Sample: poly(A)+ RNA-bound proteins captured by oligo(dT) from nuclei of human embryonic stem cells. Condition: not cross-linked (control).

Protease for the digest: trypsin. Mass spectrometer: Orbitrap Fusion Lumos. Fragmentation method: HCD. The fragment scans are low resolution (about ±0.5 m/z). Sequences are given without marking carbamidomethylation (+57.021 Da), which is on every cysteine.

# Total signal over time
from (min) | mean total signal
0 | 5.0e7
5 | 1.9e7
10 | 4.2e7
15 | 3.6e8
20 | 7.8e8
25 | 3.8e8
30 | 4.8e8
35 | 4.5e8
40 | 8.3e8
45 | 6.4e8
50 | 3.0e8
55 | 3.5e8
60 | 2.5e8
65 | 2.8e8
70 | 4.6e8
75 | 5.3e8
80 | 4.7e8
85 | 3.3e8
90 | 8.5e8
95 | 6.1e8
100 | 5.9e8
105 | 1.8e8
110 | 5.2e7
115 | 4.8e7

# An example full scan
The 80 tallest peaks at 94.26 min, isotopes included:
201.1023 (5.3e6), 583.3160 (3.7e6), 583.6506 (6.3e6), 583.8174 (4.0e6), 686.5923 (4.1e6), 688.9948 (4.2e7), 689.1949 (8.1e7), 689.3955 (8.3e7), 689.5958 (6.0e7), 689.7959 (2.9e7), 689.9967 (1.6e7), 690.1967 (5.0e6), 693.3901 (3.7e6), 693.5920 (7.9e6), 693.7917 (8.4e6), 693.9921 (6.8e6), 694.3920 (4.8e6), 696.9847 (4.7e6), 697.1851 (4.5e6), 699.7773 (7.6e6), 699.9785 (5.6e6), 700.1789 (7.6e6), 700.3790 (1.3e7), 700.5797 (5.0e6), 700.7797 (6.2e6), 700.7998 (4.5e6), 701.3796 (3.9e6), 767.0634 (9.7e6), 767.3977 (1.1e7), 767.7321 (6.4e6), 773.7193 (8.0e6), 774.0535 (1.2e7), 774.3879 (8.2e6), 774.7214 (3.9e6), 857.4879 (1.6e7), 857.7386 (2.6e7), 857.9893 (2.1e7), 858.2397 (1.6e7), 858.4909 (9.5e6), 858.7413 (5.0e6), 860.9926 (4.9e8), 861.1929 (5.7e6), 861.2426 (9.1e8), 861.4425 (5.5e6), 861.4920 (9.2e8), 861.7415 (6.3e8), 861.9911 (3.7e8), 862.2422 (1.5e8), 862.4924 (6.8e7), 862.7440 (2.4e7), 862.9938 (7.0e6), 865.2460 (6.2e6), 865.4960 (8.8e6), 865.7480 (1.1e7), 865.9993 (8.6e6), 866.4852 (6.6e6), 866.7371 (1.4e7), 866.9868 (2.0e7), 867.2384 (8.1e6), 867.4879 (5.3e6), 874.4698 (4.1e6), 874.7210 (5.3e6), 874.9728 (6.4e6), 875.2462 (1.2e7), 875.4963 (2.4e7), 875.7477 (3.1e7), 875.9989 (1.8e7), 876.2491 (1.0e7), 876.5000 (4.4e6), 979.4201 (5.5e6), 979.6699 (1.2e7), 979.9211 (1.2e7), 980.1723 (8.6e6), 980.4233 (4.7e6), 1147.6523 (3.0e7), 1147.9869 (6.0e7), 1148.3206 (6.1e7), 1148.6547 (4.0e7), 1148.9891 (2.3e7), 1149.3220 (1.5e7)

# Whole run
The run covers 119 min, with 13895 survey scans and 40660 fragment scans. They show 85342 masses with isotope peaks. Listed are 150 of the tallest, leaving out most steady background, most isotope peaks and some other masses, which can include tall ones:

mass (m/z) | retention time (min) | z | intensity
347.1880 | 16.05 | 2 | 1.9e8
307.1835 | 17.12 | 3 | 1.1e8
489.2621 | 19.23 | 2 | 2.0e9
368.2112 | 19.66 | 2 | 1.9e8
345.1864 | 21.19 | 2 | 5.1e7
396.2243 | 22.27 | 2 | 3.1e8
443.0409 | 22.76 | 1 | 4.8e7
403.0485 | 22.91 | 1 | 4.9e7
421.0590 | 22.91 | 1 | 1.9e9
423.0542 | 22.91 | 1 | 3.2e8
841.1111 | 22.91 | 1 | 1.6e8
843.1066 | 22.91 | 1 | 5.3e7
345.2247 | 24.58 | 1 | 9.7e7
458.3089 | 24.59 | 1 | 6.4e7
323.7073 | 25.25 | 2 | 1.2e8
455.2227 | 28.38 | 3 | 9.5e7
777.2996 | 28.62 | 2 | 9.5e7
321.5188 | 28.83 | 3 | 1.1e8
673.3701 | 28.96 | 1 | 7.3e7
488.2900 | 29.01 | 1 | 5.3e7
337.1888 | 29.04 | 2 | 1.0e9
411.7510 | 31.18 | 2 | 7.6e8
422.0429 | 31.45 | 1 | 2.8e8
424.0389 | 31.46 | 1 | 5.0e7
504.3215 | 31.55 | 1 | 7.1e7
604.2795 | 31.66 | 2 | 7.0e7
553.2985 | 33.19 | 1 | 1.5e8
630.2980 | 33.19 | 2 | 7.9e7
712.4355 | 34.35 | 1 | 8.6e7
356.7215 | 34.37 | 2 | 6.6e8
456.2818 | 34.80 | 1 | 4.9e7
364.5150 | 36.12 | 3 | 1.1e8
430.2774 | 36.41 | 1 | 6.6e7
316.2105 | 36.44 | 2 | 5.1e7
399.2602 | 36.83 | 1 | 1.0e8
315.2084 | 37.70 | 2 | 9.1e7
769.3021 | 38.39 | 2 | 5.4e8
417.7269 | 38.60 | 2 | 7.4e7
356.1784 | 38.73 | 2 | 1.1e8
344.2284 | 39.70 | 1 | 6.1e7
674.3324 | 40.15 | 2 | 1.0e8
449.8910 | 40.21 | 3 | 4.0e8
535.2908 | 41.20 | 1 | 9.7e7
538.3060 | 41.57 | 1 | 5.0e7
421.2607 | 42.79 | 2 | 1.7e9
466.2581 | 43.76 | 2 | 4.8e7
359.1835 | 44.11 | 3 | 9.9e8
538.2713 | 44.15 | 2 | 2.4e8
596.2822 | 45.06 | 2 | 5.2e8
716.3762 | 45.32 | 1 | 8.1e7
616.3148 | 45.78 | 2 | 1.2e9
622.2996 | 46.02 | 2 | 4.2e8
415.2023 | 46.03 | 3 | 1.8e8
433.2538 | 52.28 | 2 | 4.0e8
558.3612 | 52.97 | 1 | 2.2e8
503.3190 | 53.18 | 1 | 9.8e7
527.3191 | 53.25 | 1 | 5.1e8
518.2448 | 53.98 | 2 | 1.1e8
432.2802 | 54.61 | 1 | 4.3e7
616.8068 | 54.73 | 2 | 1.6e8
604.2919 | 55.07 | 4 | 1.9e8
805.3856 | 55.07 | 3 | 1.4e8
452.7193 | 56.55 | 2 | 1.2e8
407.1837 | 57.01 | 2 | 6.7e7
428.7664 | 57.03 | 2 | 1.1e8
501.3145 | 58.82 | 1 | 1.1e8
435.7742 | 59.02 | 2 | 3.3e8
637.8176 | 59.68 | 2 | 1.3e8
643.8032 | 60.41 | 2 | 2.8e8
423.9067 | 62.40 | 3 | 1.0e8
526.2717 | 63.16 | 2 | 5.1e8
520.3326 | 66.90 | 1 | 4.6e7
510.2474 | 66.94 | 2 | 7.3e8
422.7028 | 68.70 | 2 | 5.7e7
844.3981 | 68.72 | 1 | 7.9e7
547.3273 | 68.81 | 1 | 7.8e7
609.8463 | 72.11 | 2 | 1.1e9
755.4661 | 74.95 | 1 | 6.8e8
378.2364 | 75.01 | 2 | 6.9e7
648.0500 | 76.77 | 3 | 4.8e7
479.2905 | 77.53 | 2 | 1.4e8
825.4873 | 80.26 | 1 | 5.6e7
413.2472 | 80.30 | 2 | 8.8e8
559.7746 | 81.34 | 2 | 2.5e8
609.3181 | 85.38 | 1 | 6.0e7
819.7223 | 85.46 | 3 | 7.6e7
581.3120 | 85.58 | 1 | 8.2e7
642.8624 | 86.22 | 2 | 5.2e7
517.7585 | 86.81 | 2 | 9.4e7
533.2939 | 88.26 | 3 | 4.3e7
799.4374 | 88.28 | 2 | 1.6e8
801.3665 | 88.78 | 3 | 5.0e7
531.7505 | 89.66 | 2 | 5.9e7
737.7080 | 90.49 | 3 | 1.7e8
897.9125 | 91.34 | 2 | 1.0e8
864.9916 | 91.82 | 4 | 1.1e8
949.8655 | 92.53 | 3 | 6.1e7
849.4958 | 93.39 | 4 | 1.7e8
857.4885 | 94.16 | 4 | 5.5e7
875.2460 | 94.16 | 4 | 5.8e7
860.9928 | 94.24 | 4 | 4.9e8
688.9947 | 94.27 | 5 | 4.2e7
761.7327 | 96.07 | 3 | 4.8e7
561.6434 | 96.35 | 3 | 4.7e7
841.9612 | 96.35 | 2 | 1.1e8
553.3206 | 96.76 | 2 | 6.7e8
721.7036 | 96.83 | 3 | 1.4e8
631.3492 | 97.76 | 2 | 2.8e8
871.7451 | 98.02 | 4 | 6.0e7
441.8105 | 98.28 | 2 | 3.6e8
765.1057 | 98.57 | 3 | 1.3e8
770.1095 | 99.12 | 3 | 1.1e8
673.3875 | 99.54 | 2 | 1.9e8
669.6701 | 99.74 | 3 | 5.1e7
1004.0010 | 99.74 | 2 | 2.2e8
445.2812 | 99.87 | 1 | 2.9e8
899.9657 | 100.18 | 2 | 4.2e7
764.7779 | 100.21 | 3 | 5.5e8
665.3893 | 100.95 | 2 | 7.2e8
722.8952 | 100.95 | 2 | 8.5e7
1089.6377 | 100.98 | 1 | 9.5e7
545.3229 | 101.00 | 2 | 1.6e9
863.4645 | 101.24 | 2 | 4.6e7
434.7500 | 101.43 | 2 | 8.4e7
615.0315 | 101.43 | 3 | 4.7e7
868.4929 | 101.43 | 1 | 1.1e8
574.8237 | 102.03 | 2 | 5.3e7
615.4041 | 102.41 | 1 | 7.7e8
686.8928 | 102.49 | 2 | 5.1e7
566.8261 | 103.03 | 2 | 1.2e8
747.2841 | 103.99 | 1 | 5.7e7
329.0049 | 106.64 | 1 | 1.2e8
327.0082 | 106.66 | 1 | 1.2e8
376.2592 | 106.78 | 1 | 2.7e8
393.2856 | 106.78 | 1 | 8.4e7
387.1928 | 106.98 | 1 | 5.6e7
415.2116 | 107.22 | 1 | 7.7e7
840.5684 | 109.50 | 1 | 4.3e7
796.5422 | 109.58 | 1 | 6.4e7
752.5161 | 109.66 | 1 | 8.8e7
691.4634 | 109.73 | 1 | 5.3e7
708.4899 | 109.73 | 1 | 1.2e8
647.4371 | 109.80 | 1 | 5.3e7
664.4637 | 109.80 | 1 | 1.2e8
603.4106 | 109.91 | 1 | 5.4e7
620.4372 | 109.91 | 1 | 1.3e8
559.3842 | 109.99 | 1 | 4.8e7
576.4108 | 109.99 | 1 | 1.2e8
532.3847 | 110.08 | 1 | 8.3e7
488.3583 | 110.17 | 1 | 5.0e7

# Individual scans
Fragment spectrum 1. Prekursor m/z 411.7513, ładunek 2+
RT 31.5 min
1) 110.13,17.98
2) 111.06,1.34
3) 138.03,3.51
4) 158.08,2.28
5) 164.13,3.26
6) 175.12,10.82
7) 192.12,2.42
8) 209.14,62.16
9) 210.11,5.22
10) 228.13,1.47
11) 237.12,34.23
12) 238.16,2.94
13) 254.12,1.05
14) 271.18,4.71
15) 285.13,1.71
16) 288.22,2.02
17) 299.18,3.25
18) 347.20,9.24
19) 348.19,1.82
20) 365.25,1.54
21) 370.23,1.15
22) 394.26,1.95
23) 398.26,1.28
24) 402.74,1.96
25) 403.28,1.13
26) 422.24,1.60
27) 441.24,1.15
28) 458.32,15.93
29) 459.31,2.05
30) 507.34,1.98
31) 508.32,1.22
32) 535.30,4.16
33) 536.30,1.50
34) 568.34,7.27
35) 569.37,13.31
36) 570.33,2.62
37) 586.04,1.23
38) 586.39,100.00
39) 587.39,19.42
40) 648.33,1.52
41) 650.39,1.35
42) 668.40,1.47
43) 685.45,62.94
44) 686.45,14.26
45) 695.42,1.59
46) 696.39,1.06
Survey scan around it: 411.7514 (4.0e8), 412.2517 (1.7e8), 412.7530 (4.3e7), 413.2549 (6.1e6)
Fragment annotation: 175.12 y1+ +R; 288.22 y2+ +L; 458.32 y4+ +GI; 586.39 y5+ +Q; 685.45 y6+ +V; 237.12 b2+ +HV; 535.30 b5+ +QGI; 158.08 y1-NH3+; 271.18 y2-NH3+; 568.34 y5-H2O+; 569.37 y5-NH3+; 347.20 b3-H2O+; 209.14 a2+; 459.31 y4+ iso1; 536.30 b5+ iso1; 570.33 y5-NH3+ iso1; 587.39 y5+ iso1; 686.45 y6+ iso1
Possible sequences:
* HVQGILR (99%)

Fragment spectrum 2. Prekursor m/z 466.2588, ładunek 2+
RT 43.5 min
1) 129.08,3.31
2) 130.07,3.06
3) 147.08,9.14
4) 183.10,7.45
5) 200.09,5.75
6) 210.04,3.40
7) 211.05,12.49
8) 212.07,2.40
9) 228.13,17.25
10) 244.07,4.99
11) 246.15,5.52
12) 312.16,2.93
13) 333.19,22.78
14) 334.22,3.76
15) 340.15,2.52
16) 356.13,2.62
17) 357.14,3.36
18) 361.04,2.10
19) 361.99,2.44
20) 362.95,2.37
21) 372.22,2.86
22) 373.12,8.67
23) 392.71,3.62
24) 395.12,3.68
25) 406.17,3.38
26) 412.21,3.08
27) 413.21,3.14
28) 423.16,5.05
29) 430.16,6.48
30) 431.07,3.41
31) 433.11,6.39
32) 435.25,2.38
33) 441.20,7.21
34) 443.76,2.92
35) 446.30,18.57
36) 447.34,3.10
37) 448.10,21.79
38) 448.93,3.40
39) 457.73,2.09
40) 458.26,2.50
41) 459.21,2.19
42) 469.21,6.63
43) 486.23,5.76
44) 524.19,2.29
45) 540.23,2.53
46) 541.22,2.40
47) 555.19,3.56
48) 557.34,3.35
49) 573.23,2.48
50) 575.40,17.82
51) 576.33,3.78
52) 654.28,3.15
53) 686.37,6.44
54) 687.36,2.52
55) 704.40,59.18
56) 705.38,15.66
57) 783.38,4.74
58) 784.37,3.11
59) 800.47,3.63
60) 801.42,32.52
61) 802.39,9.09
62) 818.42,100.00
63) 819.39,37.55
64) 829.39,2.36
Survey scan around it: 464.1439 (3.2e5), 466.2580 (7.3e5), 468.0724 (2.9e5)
Fragment annotation: 147.08 y1+ +K; 246.15 y2+ +V; 333.19 y3+ +S; 446.30 y4+ +I; 575.40 y5+ +E; 704.40 y6+ +E; 818.42 y7+ +N; 228.13 b2+ +IN; 357.14 b3+ +E; 486.23 b4+ +E; 129.08 y1-H2O+; 557.34 y5-H2O+; 800.47 y7-H2O+; 801.42 y7-NH3+; 210.04 b2-H2O+; 211.05 b2-NH3+; 340.15 b3-NH3+; 469.21 b4-NH3+; 200.09 a2+; 447.34 y4+ iso1; 576.33 y5+ iso1; 705.38 y6+ iso1; 802.39 y7-NH3+ iso1; 819.39 y7+ iso1
Possible sequences:
* INEEISVK (99%)

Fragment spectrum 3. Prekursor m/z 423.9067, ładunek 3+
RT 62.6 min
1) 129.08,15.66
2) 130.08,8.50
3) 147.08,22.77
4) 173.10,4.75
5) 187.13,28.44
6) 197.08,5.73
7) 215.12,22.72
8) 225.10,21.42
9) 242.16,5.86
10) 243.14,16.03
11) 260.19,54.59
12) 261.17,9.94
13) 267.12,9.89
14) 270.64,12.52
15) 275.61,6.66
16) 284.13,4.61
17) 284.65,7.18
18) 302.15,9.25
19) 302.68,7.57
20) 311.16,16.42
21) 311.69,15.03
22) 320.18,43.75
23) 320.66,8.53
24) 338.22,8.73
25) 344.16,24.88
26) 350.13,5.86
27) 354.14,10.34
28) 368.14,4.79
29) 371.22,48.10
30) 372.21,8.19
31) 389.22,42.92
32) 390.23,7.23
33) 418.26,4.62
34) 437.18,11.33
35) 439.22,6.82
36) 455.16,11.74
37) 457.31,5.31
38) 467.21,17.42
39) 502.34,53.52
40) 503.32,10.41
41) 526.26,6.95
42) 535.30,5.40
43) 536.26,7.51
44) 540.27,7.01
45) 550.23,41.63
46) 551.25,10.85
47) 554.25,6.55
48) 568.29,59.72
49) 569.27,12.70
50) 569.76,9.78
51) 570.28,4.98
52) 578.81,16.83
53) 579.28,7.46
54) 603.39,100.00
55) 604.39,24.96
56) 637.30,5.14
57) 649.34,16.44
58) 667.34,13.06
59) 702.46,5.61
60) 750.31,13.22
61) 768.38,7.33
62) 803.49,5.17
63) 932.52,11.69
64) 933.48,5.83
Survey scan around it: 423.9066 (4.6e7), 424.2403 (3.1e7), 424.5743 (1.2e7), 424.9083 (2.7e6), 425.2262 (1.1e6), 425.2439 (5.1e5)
Fragment annotation: 147.08 y1+ +K; 260.19 y2+ +L; 389.22 y3+ +E; 502.34 y4+ +I; 603.39 y5+ +T; 302.15 y5++; 702.46 y6+ +V; 803.49 y7+ +T; 932.52 y8+ +E; 535.30 y9++ +H; 578.81 y10++ +S; 338.22 b3+ +LSH; 467.21 b4+ +E; 568.29 b5+ +T; 284.65 b5++; 667.34 b6+ +V; 768.38 b7+ +T; 129.08 y1-H2O+; 242.16 y2-H2O+; 243.14 y2-NH3+; 371.22 y3-H2O+; 526.26 y9-H2O++; 569.76 y10-H2O++; 320.18 b3-H2O+; 550.23 b5-H2O+; 275.61 b5-H2O++; 649.34 b6-H2O+; 173.10 a2+; 439.22 a4+; 390.23 y3+ iso1; 503.32 y4+ iso1; 551.25 b5-H2O+ iso1; 569.27 b5+ iso1; 604.39 y5+ iso1; 933.48 y8+ iso1
Possible sequences:
* LSHETVTIELK (99%)

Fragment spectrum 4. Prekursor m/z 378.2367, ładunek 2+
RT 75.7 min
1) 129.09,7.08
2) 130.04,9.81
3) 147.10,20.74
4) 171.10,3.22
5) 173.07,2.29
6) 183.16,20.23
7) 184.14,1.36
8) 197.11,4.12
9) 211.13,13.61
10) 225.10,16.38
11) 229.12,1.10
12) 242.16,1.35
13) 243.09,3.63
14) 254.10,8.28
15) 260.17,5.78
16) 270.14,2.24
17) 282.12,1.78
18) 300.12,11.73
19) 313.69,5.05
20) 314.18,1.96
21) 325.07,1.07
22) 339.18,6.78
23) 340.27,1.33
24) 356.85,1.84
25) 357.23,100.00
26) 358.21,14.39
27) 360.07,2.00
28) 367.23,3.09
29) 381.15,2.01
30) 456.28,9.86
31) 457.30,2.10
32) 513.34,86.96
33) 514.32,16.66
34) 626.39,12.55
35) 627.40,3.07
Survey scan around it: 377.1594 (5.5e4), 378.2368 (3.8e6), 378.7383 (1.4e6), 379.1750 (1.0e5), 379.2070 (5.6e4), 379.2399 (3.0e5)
Fragment annotation: 147.10 y1+ +K; 260.17 y2+ +I; 357.23 y3+ +P; 456.28 y4+ +V; 513.34 y5+ +G; 626.39 y6+ +I; 313.69 y6++; 130.04 b1+ +(+42.01)-S; 243.09 b2+ +I; 300.12 b3+ +G; 129.09 y1-H2O+; 242.16 y2-H2O+; 339.18 y3-H2O+; 225.10 b2-H2O+; 282.12 b3-H2O+; 381.15 b4-H2O+; 358.21 y3+ iso1; 457.30 y4+ iso1; 514.32 y5+ iso1; 627.40 y6+ iso1
Possible sequences:
* (+42.01)-SIGVPIK (99%)

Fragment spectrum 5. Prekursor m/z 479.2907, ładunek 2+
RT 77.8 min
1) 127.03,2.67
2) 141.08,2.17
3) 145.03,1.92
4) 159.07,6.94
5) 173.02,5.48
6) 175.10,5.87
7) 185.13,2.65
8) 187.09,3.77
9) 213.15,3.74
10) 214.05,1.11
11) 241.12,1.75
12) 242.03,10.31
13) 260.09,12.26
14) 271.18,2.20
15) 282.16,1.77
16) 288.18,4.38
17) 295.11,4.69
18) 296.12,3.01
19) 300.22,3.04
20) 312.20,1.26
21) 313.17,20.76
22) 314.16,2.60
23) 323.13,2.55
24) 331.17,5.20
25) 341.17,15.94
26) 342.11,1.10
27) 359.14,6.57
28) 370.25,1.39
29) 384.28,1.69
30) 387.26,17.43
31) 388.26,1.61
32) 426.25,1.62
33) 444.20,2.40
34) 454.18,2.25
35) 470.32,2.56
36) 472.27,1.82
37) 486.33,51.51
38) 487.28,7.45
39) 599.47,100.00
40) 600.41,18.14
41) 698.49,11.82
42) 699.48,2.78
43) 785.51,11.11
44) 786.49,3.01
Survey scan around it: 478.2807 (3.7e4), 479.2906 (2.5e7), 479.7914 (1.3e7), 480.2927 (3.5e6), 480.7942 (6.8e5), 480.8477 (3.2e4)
Fragment annotation: 175.10 y1+ +R; 288.18 y2+ +L; 387.26 y3+ +V; 486.33 y4+ +V; 599.47 y5+ +I; 300.22 y5++; 698.49 y6+ +V; 785.51 y7+ +S; 173.02 b2+ +GD; 260.09 b3+ +S; 359.14 b4+ +V; 472.27 b5+ +I; 271.18 y2-NH3+; 242.03 b3-H2O+; 341.17 b4-H2O+; 454.18 b5-H2O+; 145.03 a2+; 331.17 a4+; 444.20 a5+; 470.32 parent-H2O++; 388.26 y3+ iso1; 487.28 y4+ iso1; 600.41 y5+ iso1; 699.48 y6+ iso1; 786.49 y7+ iso1
Possible sequences:
* GDSVIVVLR (99%)

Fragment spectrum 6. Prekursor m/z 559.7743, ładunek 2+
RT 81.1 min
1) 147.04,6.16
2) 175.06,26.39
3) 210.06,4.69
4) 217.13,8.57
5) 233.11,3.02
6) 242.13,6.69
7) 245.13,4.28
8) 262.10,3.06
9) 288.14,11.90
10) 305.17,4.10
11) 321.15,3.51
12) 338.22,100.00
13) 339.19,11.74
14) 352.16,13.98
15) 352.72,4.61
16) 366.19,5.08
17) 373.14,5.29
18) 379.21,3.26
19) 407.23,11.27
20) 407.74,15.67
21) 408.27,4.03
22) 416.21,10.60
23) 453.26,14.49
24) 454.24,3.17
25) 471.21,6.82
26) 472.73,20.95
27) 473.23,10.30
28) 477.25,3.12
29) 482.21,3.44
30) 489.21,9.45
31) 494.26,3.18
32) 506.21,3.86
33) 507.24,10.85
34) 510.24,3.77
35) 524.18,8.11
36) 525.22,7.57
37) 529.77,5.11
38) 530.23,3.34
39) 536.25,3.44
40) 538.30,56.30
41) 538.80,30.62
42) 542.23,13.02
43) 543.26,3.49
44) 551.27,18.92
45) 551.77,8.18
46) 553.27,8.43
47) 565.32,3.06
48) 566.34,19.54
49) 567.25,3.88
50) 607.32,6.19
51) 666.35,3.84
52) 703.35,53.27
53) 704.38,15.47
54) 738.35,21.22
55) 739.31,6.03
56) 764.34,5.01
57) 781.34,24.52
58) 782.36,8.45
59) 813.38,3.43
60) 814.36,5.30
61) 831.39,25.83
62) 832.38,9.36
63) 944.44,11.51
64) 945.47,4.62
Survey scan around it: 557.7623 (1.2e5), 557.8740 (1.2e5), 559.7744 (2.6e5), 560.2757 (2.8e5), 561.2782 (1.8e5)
Fragment annotation: 338.22 y2+ +YR; 453.26 y3+ +D; 566.34 y4+ +I; 703.35 y5+ +H; 352.16 y5++; 831.39 y6+ +Q; 288.14 b2+ +(+43.01)-ML; 416.21 b3+ +Q; 553.27 b4+ +H; 666.35 b5+ +I; 781.34 b6+ +D; 321.15 y2-NH3+; 813.38 y6-H2O+; 814.36 y6-NH3+; 407.23 y6-H2O++; 536.25 b4-NH3+; 764.34 b6-NH3+; 147.04 a1+; 175.06 b1+ or y1+; 472.73 y7++ or b7++; 944.44 b7+ or y7+; 454.24 y3+ iso1; 567.25 y4+ iso1; 704.38 y5+ iso1; 782.36 b6+ iso1; 832.38 y6+ iso1
Possible sequences:
* (+43.01)-MLQHIDYR (85%)
* anything else (15%)

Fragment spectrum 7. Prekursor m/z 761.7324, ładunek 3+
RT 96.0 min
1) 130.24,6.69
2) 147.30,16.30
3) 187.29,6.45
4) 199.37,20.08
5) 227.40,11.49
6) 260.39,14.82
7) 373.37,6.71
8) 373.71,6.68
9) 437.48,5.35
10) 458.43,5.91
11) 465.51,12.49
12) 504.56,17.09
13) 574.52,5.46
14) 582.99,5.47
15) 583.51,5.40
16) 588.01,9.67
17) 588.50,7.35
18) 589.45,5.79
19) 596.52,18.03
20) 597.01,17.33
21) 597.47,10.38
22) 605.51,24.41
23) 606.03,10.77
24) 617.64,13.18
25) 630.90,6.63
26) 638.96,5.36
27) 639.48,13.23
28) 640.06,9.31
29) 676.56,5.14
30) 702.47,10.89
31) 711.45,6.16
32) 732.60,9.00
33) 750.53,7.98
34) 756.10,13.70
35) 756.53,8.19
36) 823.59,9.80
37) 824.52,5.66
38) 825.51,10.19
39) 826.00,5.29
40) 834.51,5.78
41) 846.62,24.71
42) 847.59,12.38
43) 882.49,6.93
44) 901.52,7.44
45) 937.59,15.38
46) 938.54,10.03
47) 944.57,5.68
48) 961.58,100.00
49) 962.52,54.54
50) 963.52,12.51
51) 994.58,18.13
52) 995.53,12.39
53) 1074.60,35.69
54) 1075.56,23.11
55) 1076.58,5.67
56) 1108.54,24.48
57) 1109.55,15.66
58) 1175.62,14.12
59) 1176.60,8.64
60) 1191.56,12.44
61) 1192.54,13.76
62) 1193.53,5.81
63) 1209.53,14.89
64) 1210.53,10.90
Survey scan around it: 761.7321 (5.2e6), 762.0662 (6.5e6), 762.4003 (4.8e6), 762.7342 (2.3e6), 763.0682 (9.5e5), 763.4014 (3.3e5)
Fragment annotation: 147.30 y1+ +K; 260.39 y2+ +I; 373.37 y3+ +L; 187.29 y3++; 504.56 y4+ +M; 617.64 y5+ +I; 732.60 y6+ +D; 846.62 y7+ +N; 961.58 y8+ +D; 1074.60 y9+ +L; 1175.62 y10+ +T; 588.50 y10++; 227.40 b2+ +II; 465.51 b4+ +TH; 676.56 b6+ +PN; 823.59 b7+ +F; 937.59 b8+ +N; 994.58 b9+ +G; 1108.54 b10+ +N; 1209.53 b11+ +T; 605.51 b11++; 130.24 y1-NH3+; 944.57 y8-NH3+; 596.52 b11-H2O++; 199.37 a2+; 437.48 a4+; 756.10 parent-H2O+++; 824.52 b7+ iso1; 847.59 y7+ iso1; 938.54 b8+ iso1; 962.52 y8+ iso1; 995.53 b9+ iso1; 1075.56 y9+ iso1; 1109.55 b10+ iso1; 1176.60 y10+ iso1; 1210.53 b11+ iso1
Possible sequences:
* IITHPNFNGNTLDNDIMLIK (99%)

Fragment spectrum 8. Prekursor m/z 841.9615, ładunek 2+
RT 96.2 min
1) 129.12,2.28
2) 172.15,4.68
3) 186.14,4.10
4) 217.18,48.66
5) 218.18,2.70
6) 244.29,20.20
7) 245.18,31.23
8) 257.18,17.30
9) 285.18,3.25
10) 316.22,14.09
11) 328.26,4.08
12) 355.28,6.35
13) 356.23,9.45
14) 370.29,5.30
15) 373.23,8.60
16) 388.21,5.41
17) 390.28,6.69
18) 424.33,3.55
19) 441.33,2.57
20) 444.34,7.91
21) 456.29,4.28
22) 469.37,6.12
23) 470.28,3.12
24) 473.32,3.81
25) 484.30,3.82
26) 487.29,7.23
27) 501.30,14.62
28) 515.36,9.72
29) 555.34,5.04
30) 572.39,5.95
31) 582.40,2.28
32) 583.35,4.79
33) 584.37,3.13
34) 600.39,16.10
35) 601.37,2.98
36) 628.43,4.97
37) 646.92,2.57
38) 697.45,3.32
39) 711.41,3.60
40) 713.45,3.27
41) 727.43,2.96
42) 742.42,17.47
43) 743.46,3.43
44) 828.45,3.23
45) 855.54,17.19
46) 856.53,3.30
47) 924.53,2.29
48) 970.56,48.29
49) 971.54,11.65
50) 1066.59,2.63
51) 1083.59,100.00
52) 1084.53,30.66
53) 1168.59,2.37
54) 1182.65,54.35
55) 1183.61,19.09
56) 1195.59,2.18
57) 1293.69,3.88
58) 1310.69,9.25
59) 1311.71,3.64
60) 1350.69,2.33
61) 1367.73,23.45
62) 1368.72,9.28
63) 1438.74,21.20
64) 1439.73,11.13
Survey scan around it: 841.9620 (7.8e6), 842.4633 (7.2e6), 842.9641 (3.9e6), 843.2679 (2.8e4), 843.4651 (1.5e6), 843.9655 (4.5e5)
Fragment annotation: 244.29 y2+ +PK; 444.34 y4+ +AE; 515.36 y5+ +A; 628.43 y6+ +L; 742.42 y7+ +N; 855.54 y8+ +I; 970.56 y9+ +D; 1083.59 y10+ +L; 1182.65 y11+ +V; 1367.73 y13+ +GQ; 1438.74 y14+ +A; 245.18 b2+ +MI; 316.22 b3+ +A; 501.30 b5+ +GQ; 600.39 b6+ +V; 713.45 b7+ +L; 828.45 b8+ +D; 1168.59 b11+ +INL; 129.12 y1-H2O+; 1066.59 y10-NH3+; 1350.69 y13-NH3+; 484.30 b5-NH3+; 582.40 b6-H2O+; 583.35 b6-NH3+; 924.53 b9-NH3+; 217.18 a2+; 473.32 a5+; 572.39 a6+; 356.23 y3-NH3+ or b4-NH3+; 373.23 b4+ or y3+; 1310.69 y12+ or b13+; 601.37 b6+ iso1; 743.46 y7+ iso1; 856.53 y8+ iso1; 971.54 y9+ iso1; 1084.53 y10+ iso1; 1183.61 y11+ iso1; 1368.72 y13+ iso1
Possible sequences:
* MIAGQVLDINLAAEPK (99%)

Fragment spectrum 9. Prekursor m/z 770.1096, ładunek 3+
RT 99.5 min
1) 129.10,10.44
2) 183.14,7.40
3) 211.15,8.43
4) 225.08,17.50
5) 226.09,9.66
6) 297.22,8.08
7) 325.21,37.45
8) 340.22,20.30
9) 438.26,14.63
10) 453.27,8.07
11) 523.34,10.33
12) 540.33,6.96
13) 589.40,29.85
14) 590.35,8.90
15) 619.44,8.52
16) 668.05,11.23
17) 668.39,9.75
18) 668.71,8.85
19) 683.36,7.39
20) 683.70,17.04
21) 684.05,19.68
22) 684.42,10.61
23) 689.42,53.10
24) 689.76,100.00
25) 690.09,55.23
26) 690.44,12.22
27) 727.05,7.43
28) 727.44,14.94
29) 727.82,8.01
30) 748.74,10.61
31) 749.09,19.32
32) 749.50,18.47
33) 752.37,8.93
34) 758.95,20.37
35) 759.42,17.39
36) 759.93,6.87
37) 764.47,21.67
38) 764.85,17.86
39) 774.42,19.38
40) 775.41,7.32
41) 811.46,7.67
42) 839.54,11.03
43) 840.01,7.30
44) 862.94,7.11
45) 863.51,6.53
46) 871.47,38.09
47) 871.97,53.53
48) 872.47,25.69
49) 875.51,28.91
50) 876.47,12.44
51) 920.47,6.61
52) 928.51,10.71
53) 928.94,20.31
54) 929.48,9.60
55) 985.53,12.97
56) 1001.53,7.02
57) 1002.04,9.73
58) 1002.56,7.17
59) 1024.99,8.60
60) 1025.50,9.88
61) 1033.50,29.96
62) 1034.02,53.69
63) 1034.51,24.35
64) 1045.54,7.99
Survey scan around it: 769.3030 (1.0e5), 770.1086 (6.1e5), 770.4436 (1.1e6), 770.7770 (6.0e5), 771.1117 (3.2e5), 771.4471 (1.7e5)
Fragment annotation: 589.40 y5+; 774.42 y7+ +GK; 875.51 y8+ +T; 438.26 y8++; 1045.54 y10+ +GL; 523.34 y10++; 871.97 y16++; 928.94 y17++ +N; 985.53 y18++ +L; 1034.02 y19++ +P; 689.76 y19+++; 727.44 y20+++ +L; 340.22 b3+ +(+42.01)-SLP; 453.27 b4+ +L; 129.10 y1-H2O+; 225.08 b2-H2O+; 758.95 y14++ or b14-H2O++; 590.35 y5+ iso1; 876.47 y8+ iso1
Possible sequences:
* (+42.01)-SLPLNPKPFLNGLTGKPVM(+15.99)VK (90%)

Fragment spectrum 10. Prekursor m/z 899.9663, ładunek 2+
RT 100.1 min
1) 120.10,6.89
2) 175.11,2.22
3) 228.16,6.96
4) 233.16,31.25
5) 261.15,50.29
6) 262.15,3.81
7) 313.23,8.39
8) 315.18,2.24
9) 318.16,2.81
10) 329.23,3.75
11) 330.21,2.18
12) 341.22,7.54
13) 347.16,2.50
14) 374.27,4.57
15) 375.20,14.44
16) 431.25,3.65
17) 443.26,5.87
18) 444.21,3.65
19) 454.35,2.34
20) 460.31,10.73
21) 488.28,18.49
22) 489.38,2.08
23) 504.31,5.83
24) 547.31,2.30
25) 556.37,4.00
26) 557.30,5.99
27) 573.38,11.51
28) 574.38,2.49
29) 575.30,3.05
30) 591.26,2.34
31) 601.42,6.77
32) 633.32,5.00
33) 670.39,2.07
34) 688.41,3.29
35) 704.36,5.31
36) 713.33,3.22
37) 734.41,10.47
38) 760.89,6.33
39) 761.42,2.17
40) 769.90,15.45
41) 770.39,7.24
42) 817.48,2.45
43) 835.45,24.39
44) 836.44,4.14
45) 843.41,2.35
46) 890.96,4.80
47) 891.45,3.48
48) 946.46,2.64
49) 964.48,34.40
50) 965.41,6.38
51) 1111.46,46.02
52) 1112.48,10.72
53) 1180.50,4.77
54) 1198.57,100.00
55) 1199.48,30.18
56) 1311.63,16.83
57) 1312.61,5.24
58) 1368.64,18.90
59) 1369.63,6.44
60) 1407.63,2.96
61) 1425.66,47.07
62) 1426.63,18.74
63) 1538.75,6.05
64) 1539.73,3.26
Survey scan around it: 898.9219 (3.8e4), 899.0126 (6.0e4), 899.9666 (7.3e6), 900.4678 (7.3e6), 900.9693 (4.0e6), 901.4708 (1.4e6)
Fragment annotation: 175.11 y1+ +R; 375.20 y3+ +SL; 504.31 y4+ +E; 633.32 y5+ +E; 734.41 y6+ +T; 964.48 y8+ +ET; 1111.46 y9+ +F; 556.37 y9++; 1198.57 y10+ +S; 1311.63 y11+ +L; 1368.64 y12+ +G; 1425.66 y13+ +G; 713.33 y13++; 1538.75 y14+ +I; 769.90 y14++; 843.41 y15++ +F; 261.15 b2+ +LF; 374.27 b3+ +I; 431.25 b4+ +G; 488.28 b5+ +G; 601.42 b6+ +L; 688.41 b7+ +S; 1180.50 y10-H2O+; 760.89 y14-H2O++; 670.39 b7-H2O+; 233.16 a2+; 460.31 a5+; 573.38 a6+; 835.45 y7+ or b8+; 890.96 parent-H2O++; 120.10 imm F; 489.38 b5+ iso1; 965.41 y8+ iso1; 1112.48 y9+ iso1; 1199.48 y10+ iso1; 1312.61 y11+ iso1; 1369.63 y12+ iso1; 1426.63 y13+ iso1; 1539.73 y14+ iso1
Possible sequences:
* LFIGGLSFETTEESLR (99%)

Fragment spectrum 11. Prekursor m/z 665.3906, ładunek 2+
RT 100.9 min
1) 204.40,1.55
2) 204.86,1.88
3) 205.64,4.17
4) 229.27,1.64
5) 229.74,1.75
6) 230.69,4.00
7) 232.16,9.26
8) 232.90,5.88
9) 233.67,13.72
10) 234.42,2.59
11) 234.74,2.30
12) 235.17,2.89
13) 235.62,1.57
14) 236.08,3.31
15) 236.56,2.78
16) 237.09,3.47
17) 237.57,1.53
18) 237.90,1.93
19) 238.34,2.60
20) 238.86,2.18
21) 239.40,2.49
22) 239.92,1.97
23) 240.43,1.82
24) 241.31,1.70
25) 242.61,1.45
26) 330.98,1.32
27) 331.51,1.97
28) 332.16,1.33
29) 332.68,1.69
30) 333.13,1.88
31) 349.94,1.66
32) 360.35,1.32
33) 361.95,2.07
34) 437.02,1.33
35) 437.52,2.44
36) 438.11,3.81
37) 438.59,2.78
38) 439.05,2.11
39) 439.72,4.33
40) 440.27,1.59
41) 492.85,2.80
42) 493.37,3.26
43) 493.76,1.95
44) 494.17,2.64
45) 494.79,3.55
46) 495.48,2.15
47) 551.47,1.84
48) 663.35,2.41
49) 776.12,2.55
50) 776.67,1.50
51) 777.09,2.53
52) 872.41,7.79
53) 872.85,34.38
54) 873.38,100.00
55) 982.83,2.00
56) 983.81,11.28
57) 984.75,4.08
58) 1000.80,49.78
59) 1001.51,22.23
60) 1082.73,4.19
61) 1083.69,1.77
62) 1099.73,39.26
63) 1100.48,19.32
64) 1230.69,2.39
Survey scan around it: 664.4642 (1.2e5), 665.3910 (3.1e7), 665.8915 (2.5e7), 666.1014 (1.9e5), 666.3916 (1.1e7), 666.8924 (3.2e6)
Fragment annotation: 872.85 y7+; 1000.80 y8+ +Q; 1099.73 y9+ +V; 1230.69 y10+ +M; 983.81 y8-NH3+; 1082.73 y9-NH3+; 984.75 y8-NH3+ iso1; 1083.69 y9-NH3+ iso1
Possible sequences:
* VMVQPINLIFR (85%)
* anything else (15%)

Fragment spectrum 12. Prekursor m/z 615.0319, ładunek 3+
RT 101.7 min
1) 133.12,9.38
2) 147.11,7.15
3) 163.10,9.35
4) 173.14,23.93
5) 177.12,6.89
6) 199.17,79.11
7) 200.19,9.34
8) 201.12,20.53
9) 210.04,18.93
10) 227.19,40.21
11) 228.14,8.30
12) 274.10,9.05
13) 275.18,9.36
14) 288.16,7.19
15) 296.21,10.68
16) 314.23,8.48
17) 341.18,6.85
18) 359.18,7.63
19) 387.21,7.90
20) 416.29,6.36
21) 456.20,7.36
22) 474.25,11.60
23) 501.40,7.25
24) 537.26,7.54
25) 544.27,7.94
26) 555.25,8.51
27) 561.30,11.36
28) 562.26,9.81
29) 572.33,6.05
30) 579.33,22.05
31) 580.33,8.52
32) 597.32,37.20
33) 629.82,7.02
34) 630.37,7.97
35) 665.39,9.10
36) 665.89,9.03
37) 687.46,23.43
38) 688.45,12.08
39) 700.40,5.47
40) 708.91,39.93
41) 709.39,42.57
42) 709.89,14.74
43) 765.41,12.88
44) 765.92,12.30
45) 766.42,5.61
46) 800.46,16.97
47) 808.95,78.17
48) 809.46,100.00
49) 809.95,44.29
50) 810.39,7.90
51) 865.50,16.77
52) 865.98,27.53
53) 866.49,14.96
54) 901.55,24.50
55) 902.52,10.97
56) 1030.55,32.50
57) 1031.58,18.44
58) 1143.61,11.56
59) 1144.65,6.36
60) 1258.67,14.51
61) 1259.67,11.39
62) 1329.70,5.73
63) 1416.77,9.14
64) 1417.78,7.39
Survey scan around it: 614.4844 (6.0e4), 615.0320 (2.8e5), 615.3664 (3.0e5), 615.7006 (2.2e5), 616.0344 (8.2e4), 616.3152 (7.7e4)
Fragment annotation: 147.11 y1+ +K; 275.18 y2+ +K; 501.40 y4+ +IL; 630.37 y5+ +E; 687.46 y6+ +G; 800.46 y7+ +I; 901.55 y8+ +T; 1030.55 y9+ +E; 1143.61 y10+ +I; 572.33 y10++; 1258.67 y11+ +D; 629.82 y11++; 1329.70 y12+ +A; 665.39 y12++; 1416.77 y13+ +S; 709.39 y13++; 765.41 y14++ +I; 809.46 y15++ +S; 865.98 y16++ +L; 227.19 b2+ +IL; 314.23 b3+ +S; 700.40 b7+; 296.21 b3-H2O+; 199.17 a2+; 688.45 y6+ iso1; 902.52 y8+ iso1; 1031.58 y9+ iso1; 1144.65 y10+ iso1; 1259.67 y11+ iso1; 1417.78 y13+ iso1
Possible sequences:
* ILSISADIETIGEILKK (99%)

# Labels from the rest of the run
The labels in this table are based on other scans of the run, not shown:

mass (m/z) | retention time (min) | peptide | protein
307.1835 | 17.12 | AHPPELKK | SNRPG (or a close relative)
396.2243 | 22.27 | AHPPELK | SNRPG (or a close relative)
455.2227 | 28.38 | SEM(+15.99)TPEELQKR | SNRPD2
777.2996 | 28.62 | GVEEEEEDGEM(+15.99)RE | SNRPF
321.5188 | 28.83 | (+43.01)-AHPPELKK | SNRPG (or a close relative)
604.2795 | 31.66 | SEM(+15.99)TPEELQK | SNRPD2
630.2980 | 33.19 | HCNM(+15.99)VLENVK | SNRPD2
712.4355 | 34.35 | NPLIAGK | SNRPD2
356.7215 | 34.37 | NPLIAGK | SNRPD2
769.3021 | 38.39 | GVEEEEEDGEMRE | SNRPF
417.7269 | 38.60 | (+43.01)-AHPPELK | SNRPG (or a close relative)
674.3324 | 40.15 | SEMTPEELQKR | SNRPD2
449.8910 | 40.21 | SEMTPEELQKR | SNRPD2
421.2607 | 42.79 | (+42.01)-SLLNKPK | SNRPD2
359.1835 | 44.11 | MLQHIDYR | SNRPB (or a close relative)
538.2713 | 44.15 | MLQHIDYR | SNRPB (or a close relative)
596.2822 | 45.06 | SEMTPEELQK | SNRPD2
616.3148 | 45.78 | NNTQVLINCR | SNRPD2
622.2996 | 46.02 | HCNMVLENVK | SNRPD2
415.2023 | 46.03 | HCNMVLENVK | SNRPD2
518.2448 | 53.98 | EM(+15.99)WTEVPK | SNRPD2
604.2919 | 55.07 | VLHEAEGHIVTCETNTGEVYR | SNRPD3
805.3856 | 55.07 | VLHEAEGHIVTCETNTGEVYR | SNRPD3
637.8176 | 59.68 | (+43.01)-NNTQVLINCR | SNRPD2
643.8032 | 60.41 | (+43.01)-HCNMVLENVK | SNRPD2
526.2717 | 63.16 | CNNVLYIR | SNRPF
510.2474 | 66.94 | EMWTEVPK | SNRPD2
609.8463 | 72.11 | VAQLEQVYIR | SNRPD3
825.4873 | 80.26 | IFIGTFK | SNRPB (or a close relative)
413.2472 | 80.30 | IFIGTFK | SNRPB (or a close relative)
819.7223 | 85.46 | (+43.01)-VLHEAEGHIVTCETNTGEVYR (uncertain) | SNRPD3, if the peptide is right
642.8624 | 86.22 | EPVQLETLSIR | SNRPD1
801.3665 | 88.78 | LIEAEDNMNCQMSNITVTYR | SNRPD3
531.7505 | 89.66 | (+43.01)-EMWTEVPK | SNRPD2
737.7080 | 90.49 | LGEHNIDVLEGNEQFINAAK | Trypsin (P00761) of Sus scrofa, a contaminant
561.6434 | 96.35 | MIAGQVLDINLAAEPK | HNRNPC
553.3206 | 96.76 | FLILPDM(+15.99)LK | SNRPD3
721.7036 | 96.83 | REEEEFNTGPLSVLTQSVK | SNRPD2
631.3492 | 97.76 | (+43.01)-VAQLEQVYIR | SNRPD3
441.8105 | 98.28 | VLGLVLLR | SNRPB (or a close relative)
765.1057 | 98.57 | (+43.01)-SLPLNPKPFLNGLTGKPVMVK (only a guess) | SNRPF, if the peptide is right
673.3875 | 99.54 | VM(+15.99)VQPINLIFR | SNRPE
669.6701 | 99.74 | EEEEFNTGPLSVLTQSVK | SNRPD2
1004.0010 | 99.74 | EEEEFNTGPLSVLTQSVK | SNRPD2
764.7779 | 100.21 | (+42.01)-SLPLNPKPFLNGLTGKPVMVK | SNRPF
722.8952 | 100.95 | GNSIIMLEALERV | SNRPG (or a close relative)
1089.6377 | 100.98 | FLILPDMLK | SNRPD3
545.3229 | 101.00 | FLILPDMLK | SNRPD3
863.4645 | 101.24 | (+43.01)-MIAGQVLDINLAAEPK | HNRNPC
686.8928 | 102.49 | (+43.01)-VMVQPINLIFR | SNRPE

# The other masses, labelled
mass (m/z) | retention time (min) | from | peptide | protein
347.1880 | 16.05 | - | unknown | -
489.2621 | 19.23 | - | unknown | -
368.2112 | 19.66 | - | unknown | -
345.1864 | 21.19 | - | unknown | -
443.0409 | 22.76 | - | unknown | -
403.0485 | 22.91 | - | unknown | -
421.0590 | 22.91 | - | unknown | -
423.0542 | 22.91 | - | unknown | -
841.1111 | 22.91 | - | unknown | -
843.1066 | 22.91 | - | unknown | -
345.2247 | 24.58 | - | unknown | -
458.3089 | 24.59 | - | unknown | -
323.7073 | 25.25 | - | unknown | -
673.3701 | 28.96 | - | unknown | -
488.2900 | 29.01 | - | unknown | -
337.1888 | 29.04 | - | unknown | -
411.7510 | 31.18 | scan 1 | HVQGILR | SNRPG (or a close relative)
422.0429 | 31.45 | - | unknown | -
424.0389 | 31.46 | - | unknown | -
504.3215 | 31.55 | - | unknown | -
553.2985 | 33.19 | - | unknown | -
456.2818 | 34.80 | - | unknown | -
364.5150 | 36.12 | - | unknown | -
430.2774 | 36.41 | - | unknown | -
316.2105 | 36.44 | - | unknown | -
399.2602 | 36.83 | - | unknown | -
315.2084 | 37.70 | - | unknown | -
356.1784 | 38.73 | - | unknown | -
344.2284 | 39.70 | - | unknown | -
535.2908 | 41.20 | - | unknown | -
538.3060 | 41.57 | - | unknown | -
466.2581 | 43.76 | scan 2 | INEEISVK | HNRNPUL1
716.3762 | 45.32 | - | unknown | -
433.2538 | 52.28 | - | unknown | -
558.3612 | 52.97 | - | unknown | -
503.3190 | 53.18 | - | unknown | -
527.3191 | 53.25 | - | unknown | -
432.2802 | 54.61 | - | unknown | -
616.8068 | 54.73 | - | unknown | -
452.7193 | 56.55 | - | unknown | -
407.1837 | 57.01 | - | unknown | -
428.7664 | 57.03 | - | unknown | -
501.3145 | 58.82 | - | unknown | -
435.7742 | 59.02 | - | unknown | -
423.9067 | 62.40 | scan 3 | LSHETVTIELK | SNRPD1
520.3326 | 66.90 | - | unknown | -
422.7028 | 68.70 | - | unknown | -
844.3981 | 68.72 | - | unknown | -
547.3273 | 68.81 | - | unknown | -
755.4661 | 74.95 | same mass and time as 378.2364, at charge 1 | (+42.01)-SIGVPIK | SNRPD3
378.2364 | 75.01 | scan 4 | (+42.01)-SIGVPIK | SNRPD3
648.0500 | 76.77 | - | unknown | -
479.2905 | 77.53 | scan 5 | GDSVIVVLR | SNRPD2
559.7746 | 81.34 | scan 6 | (+43.01)-MLQHIDYR | SNRPB (or a close relative)
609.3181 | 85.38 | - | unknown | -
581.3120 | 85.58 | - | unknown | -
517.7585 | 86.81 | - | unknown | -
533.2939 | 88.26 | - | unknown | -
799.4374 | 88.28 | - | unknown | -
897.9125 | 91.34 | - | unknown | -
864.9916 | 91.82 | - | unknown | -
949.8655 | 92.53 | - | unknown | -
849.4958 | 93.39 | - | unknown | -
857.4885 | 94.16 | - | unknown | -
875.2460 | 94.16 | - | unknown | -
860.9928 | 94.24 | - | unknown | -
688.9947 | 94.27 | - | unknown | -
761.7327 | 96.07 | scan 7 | IITHPNFNGNTLDNDIMLIK | Trypsin (P00761) of Sus scrofa, a contaminant
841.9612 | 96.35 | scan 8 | MIAGQVLDINLAAEPK | HNRNPC
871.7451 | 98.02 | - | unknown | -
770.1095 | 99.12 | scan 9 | (+42.01)-SLPLNPKPFLNGLTGKPVM(+15.99)VK | SNRPF
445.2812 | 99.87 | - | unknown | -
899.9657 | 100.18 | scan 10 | LFIGGLSFETTEESLR | HNRNPA2B1
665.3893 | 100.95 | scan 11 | VMVQPINLIFR | SNRPE
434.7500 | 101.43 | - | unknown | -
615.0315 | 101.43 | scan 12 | ILSISADIETIGEILKK | HNRNPK
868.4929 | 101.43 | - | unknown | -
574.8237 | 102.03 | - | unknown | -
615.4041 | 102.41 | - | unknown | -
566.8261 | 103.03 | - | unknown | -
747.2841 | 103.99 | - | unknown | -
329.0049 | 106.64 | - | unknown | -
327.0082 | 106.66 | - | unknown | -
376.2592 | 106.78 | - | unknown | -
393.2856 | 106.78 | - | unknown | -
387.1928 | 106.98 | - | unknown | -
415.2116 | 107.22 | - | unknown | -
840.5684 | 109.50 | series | probably a PEG-type polymer or detergent, one of a series with steps of C2H4O | -
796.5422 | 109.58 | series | probably a PEG-type polymer or detergent, one of a series with steps of C2H4O | -
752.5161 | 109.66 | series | probably a PEG-type polymer or detergent, one of a series with steps of C2H4O | -
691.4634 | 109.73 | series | probably a PEG-type polymer or detergent, one of a series with steps of C2H4O | -
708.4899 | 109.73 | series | probably a PEG-type polymer or detergent, one of a series with steps of C2H4O | -
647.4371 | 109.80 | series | probably a PEG-type polymer or detergent, one of a series with steps of C2H4O | -
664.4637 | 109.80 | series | probably a PEG-type polymer or detergent, one of a series with steps of C2H4O | -
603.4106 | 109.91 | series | probably a PEG-type polymer or detergent, one of a series with steps of C2H4O | -
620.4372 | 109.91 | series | probably a PEG-type polymer or detergent, one of a series with steps of C2H4O | -
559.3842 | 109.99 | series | probably a PEG-type polymer or detergent, one of a series with steps of C2H4O | -
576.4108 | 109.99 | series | probably a PEG-type polymer or detergent, one of a series with steps of C2H4O | -
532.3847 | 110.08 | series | probably a PEG-type polymer or detergent, one of a series with steps of C2H4O | -
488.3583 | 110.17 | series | probably a PEG-type polymer or detergent, one of a series with steps of C2H4O | -

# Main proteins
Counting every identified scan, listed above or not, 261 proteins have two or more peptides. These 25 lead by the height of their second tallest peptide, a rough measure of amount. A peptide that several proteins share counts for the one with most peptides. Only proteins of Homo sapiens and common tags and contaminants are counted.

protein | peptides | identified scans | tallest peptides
Small nuclear ribonucleoprotein Sm D2 (SNRPD2, P62316) | 21 | 536 | 1.7e9 1.2e9 7.3e8
Small nuclear ribonucleoprotein Sm D3 (SNRPD3, P62318) | 14 | 646 | 1.6e9 1.1e9 1.9e8
Small nuclear ribonucleoprotein-associated proteins B and B' (SNRPB, P14678) | 16 | 330 | 1.2e9 9.9e8 8.8e8
Small nuclear ribonucleoprotein F (SNRPF, P62306) | 5 | 267 | 5.5e8 5.4e8 5.1e8
Small nuclear ribonucleoprotein E (SNRPE, P62304) | 7 | 118 | 7.2e8 4.2e8 3.6e8
Small nuclear ribonucleoprotein G (SNRPG, P62308) | 8 | 118 | 7.6e8 3.1e8 1.1e8
Trypsin (P00761, Sus scrofa), a common contaminant | 10 | 47 | 3.8e8 1.7e8 1.4e8
Small nuclear ribonucleoprotein Sm D1 (SNRPD1, P62314) | 5 | 113 | 5.4e8 1.0e8 5.2e7
Heterogeneous nuclear ribonucleoproteins A2/B1 (HNRNPA2B1, P22626) | 26 | 206 | 4.3e7 4.2e7 1.9e7
Keratin, type II cytoskeletal 1 (KRT1, P04264), a common contaminant | 46 | 155 | 3.7e7 3.2e7 3.1e7
Keratin, type I cytoskeletal 16 (KRT16, P08779), a common contaminant | 35 | 89 | 3.2e7 3.0e7 2.3e7
Heterogeneous nuclear ribonucleoproteins C1/C2 (HNRNPC, P07910) | 29 | 593 | 1.1e8 2.8e7 2.7e7
Heterogeneous nuclear ribonucleoprotein U-like protein 1 (HNRNPUL1, Q9BUJ2) | 50 | 170 | 4.8e7 2.8e7 2.5e7
Heterogeneous nuclear ribonucleoprotein A1 (HNRNPA1, P09651) | 23 | 268 | 4.1e7 1.7e7 1.3e7
Polypyrimidine tract-binding protein 1 (PTBP1, P26599) | 26 | 227 | 3.7e7 1.7e7 1.3e7
Large ribosomal subunit protein uL4 (RPL4, P36578) | 28 | 68 | 3.0e7 1.7e7 1.4e7
Heterogeneous nuclear ribonucleoprotein H (HNRNPH1, P31943) | 22 | 349 | 2.0e7 1.6e7 1.3e7
Keratin, type I cytoskeletal 9 (KRT9, P35527), a common contaminant | 27 | 91 | 1.6e7 1.5e7 1.5e7
Heterogeneous nuclear ribonucleoprotein M (HNRNPM, P52272) | 49 | 300 | 2.4e7 1.3e7 1.1e7
Heterogeneous nuclear ribonucleoprotein K (HNRNPK, P61978) | 30 | 149 | 4.7e7 1.3e7 5.6e6
Keratin, type II cytoskeletal 6A (KRT6A, P02538), a common contaminant | 32 | 51 | 1.5e7 1.1e7 9.4e6
Heterogeneous nuclear ribonucleoprotein F (HNRNPF, P52597) | 18 | 197 | 2.2e7 9.6e6 7.9e6
Nucleolin (NCL, P19338) | 33 | 131 | 2.4e7 9.6e6 6.0e6
Heterogeneous nuclear ribonucleoprotein L (HNRNPL, P14866) | 28 | 246 | 1.9e7 9.2e6 4.7e6
Keratin, type I cytoskeletal 10 (KRT10, P13645), a common contaminant | 25 | 49 | 8.0e6 7.7e6 4.9e6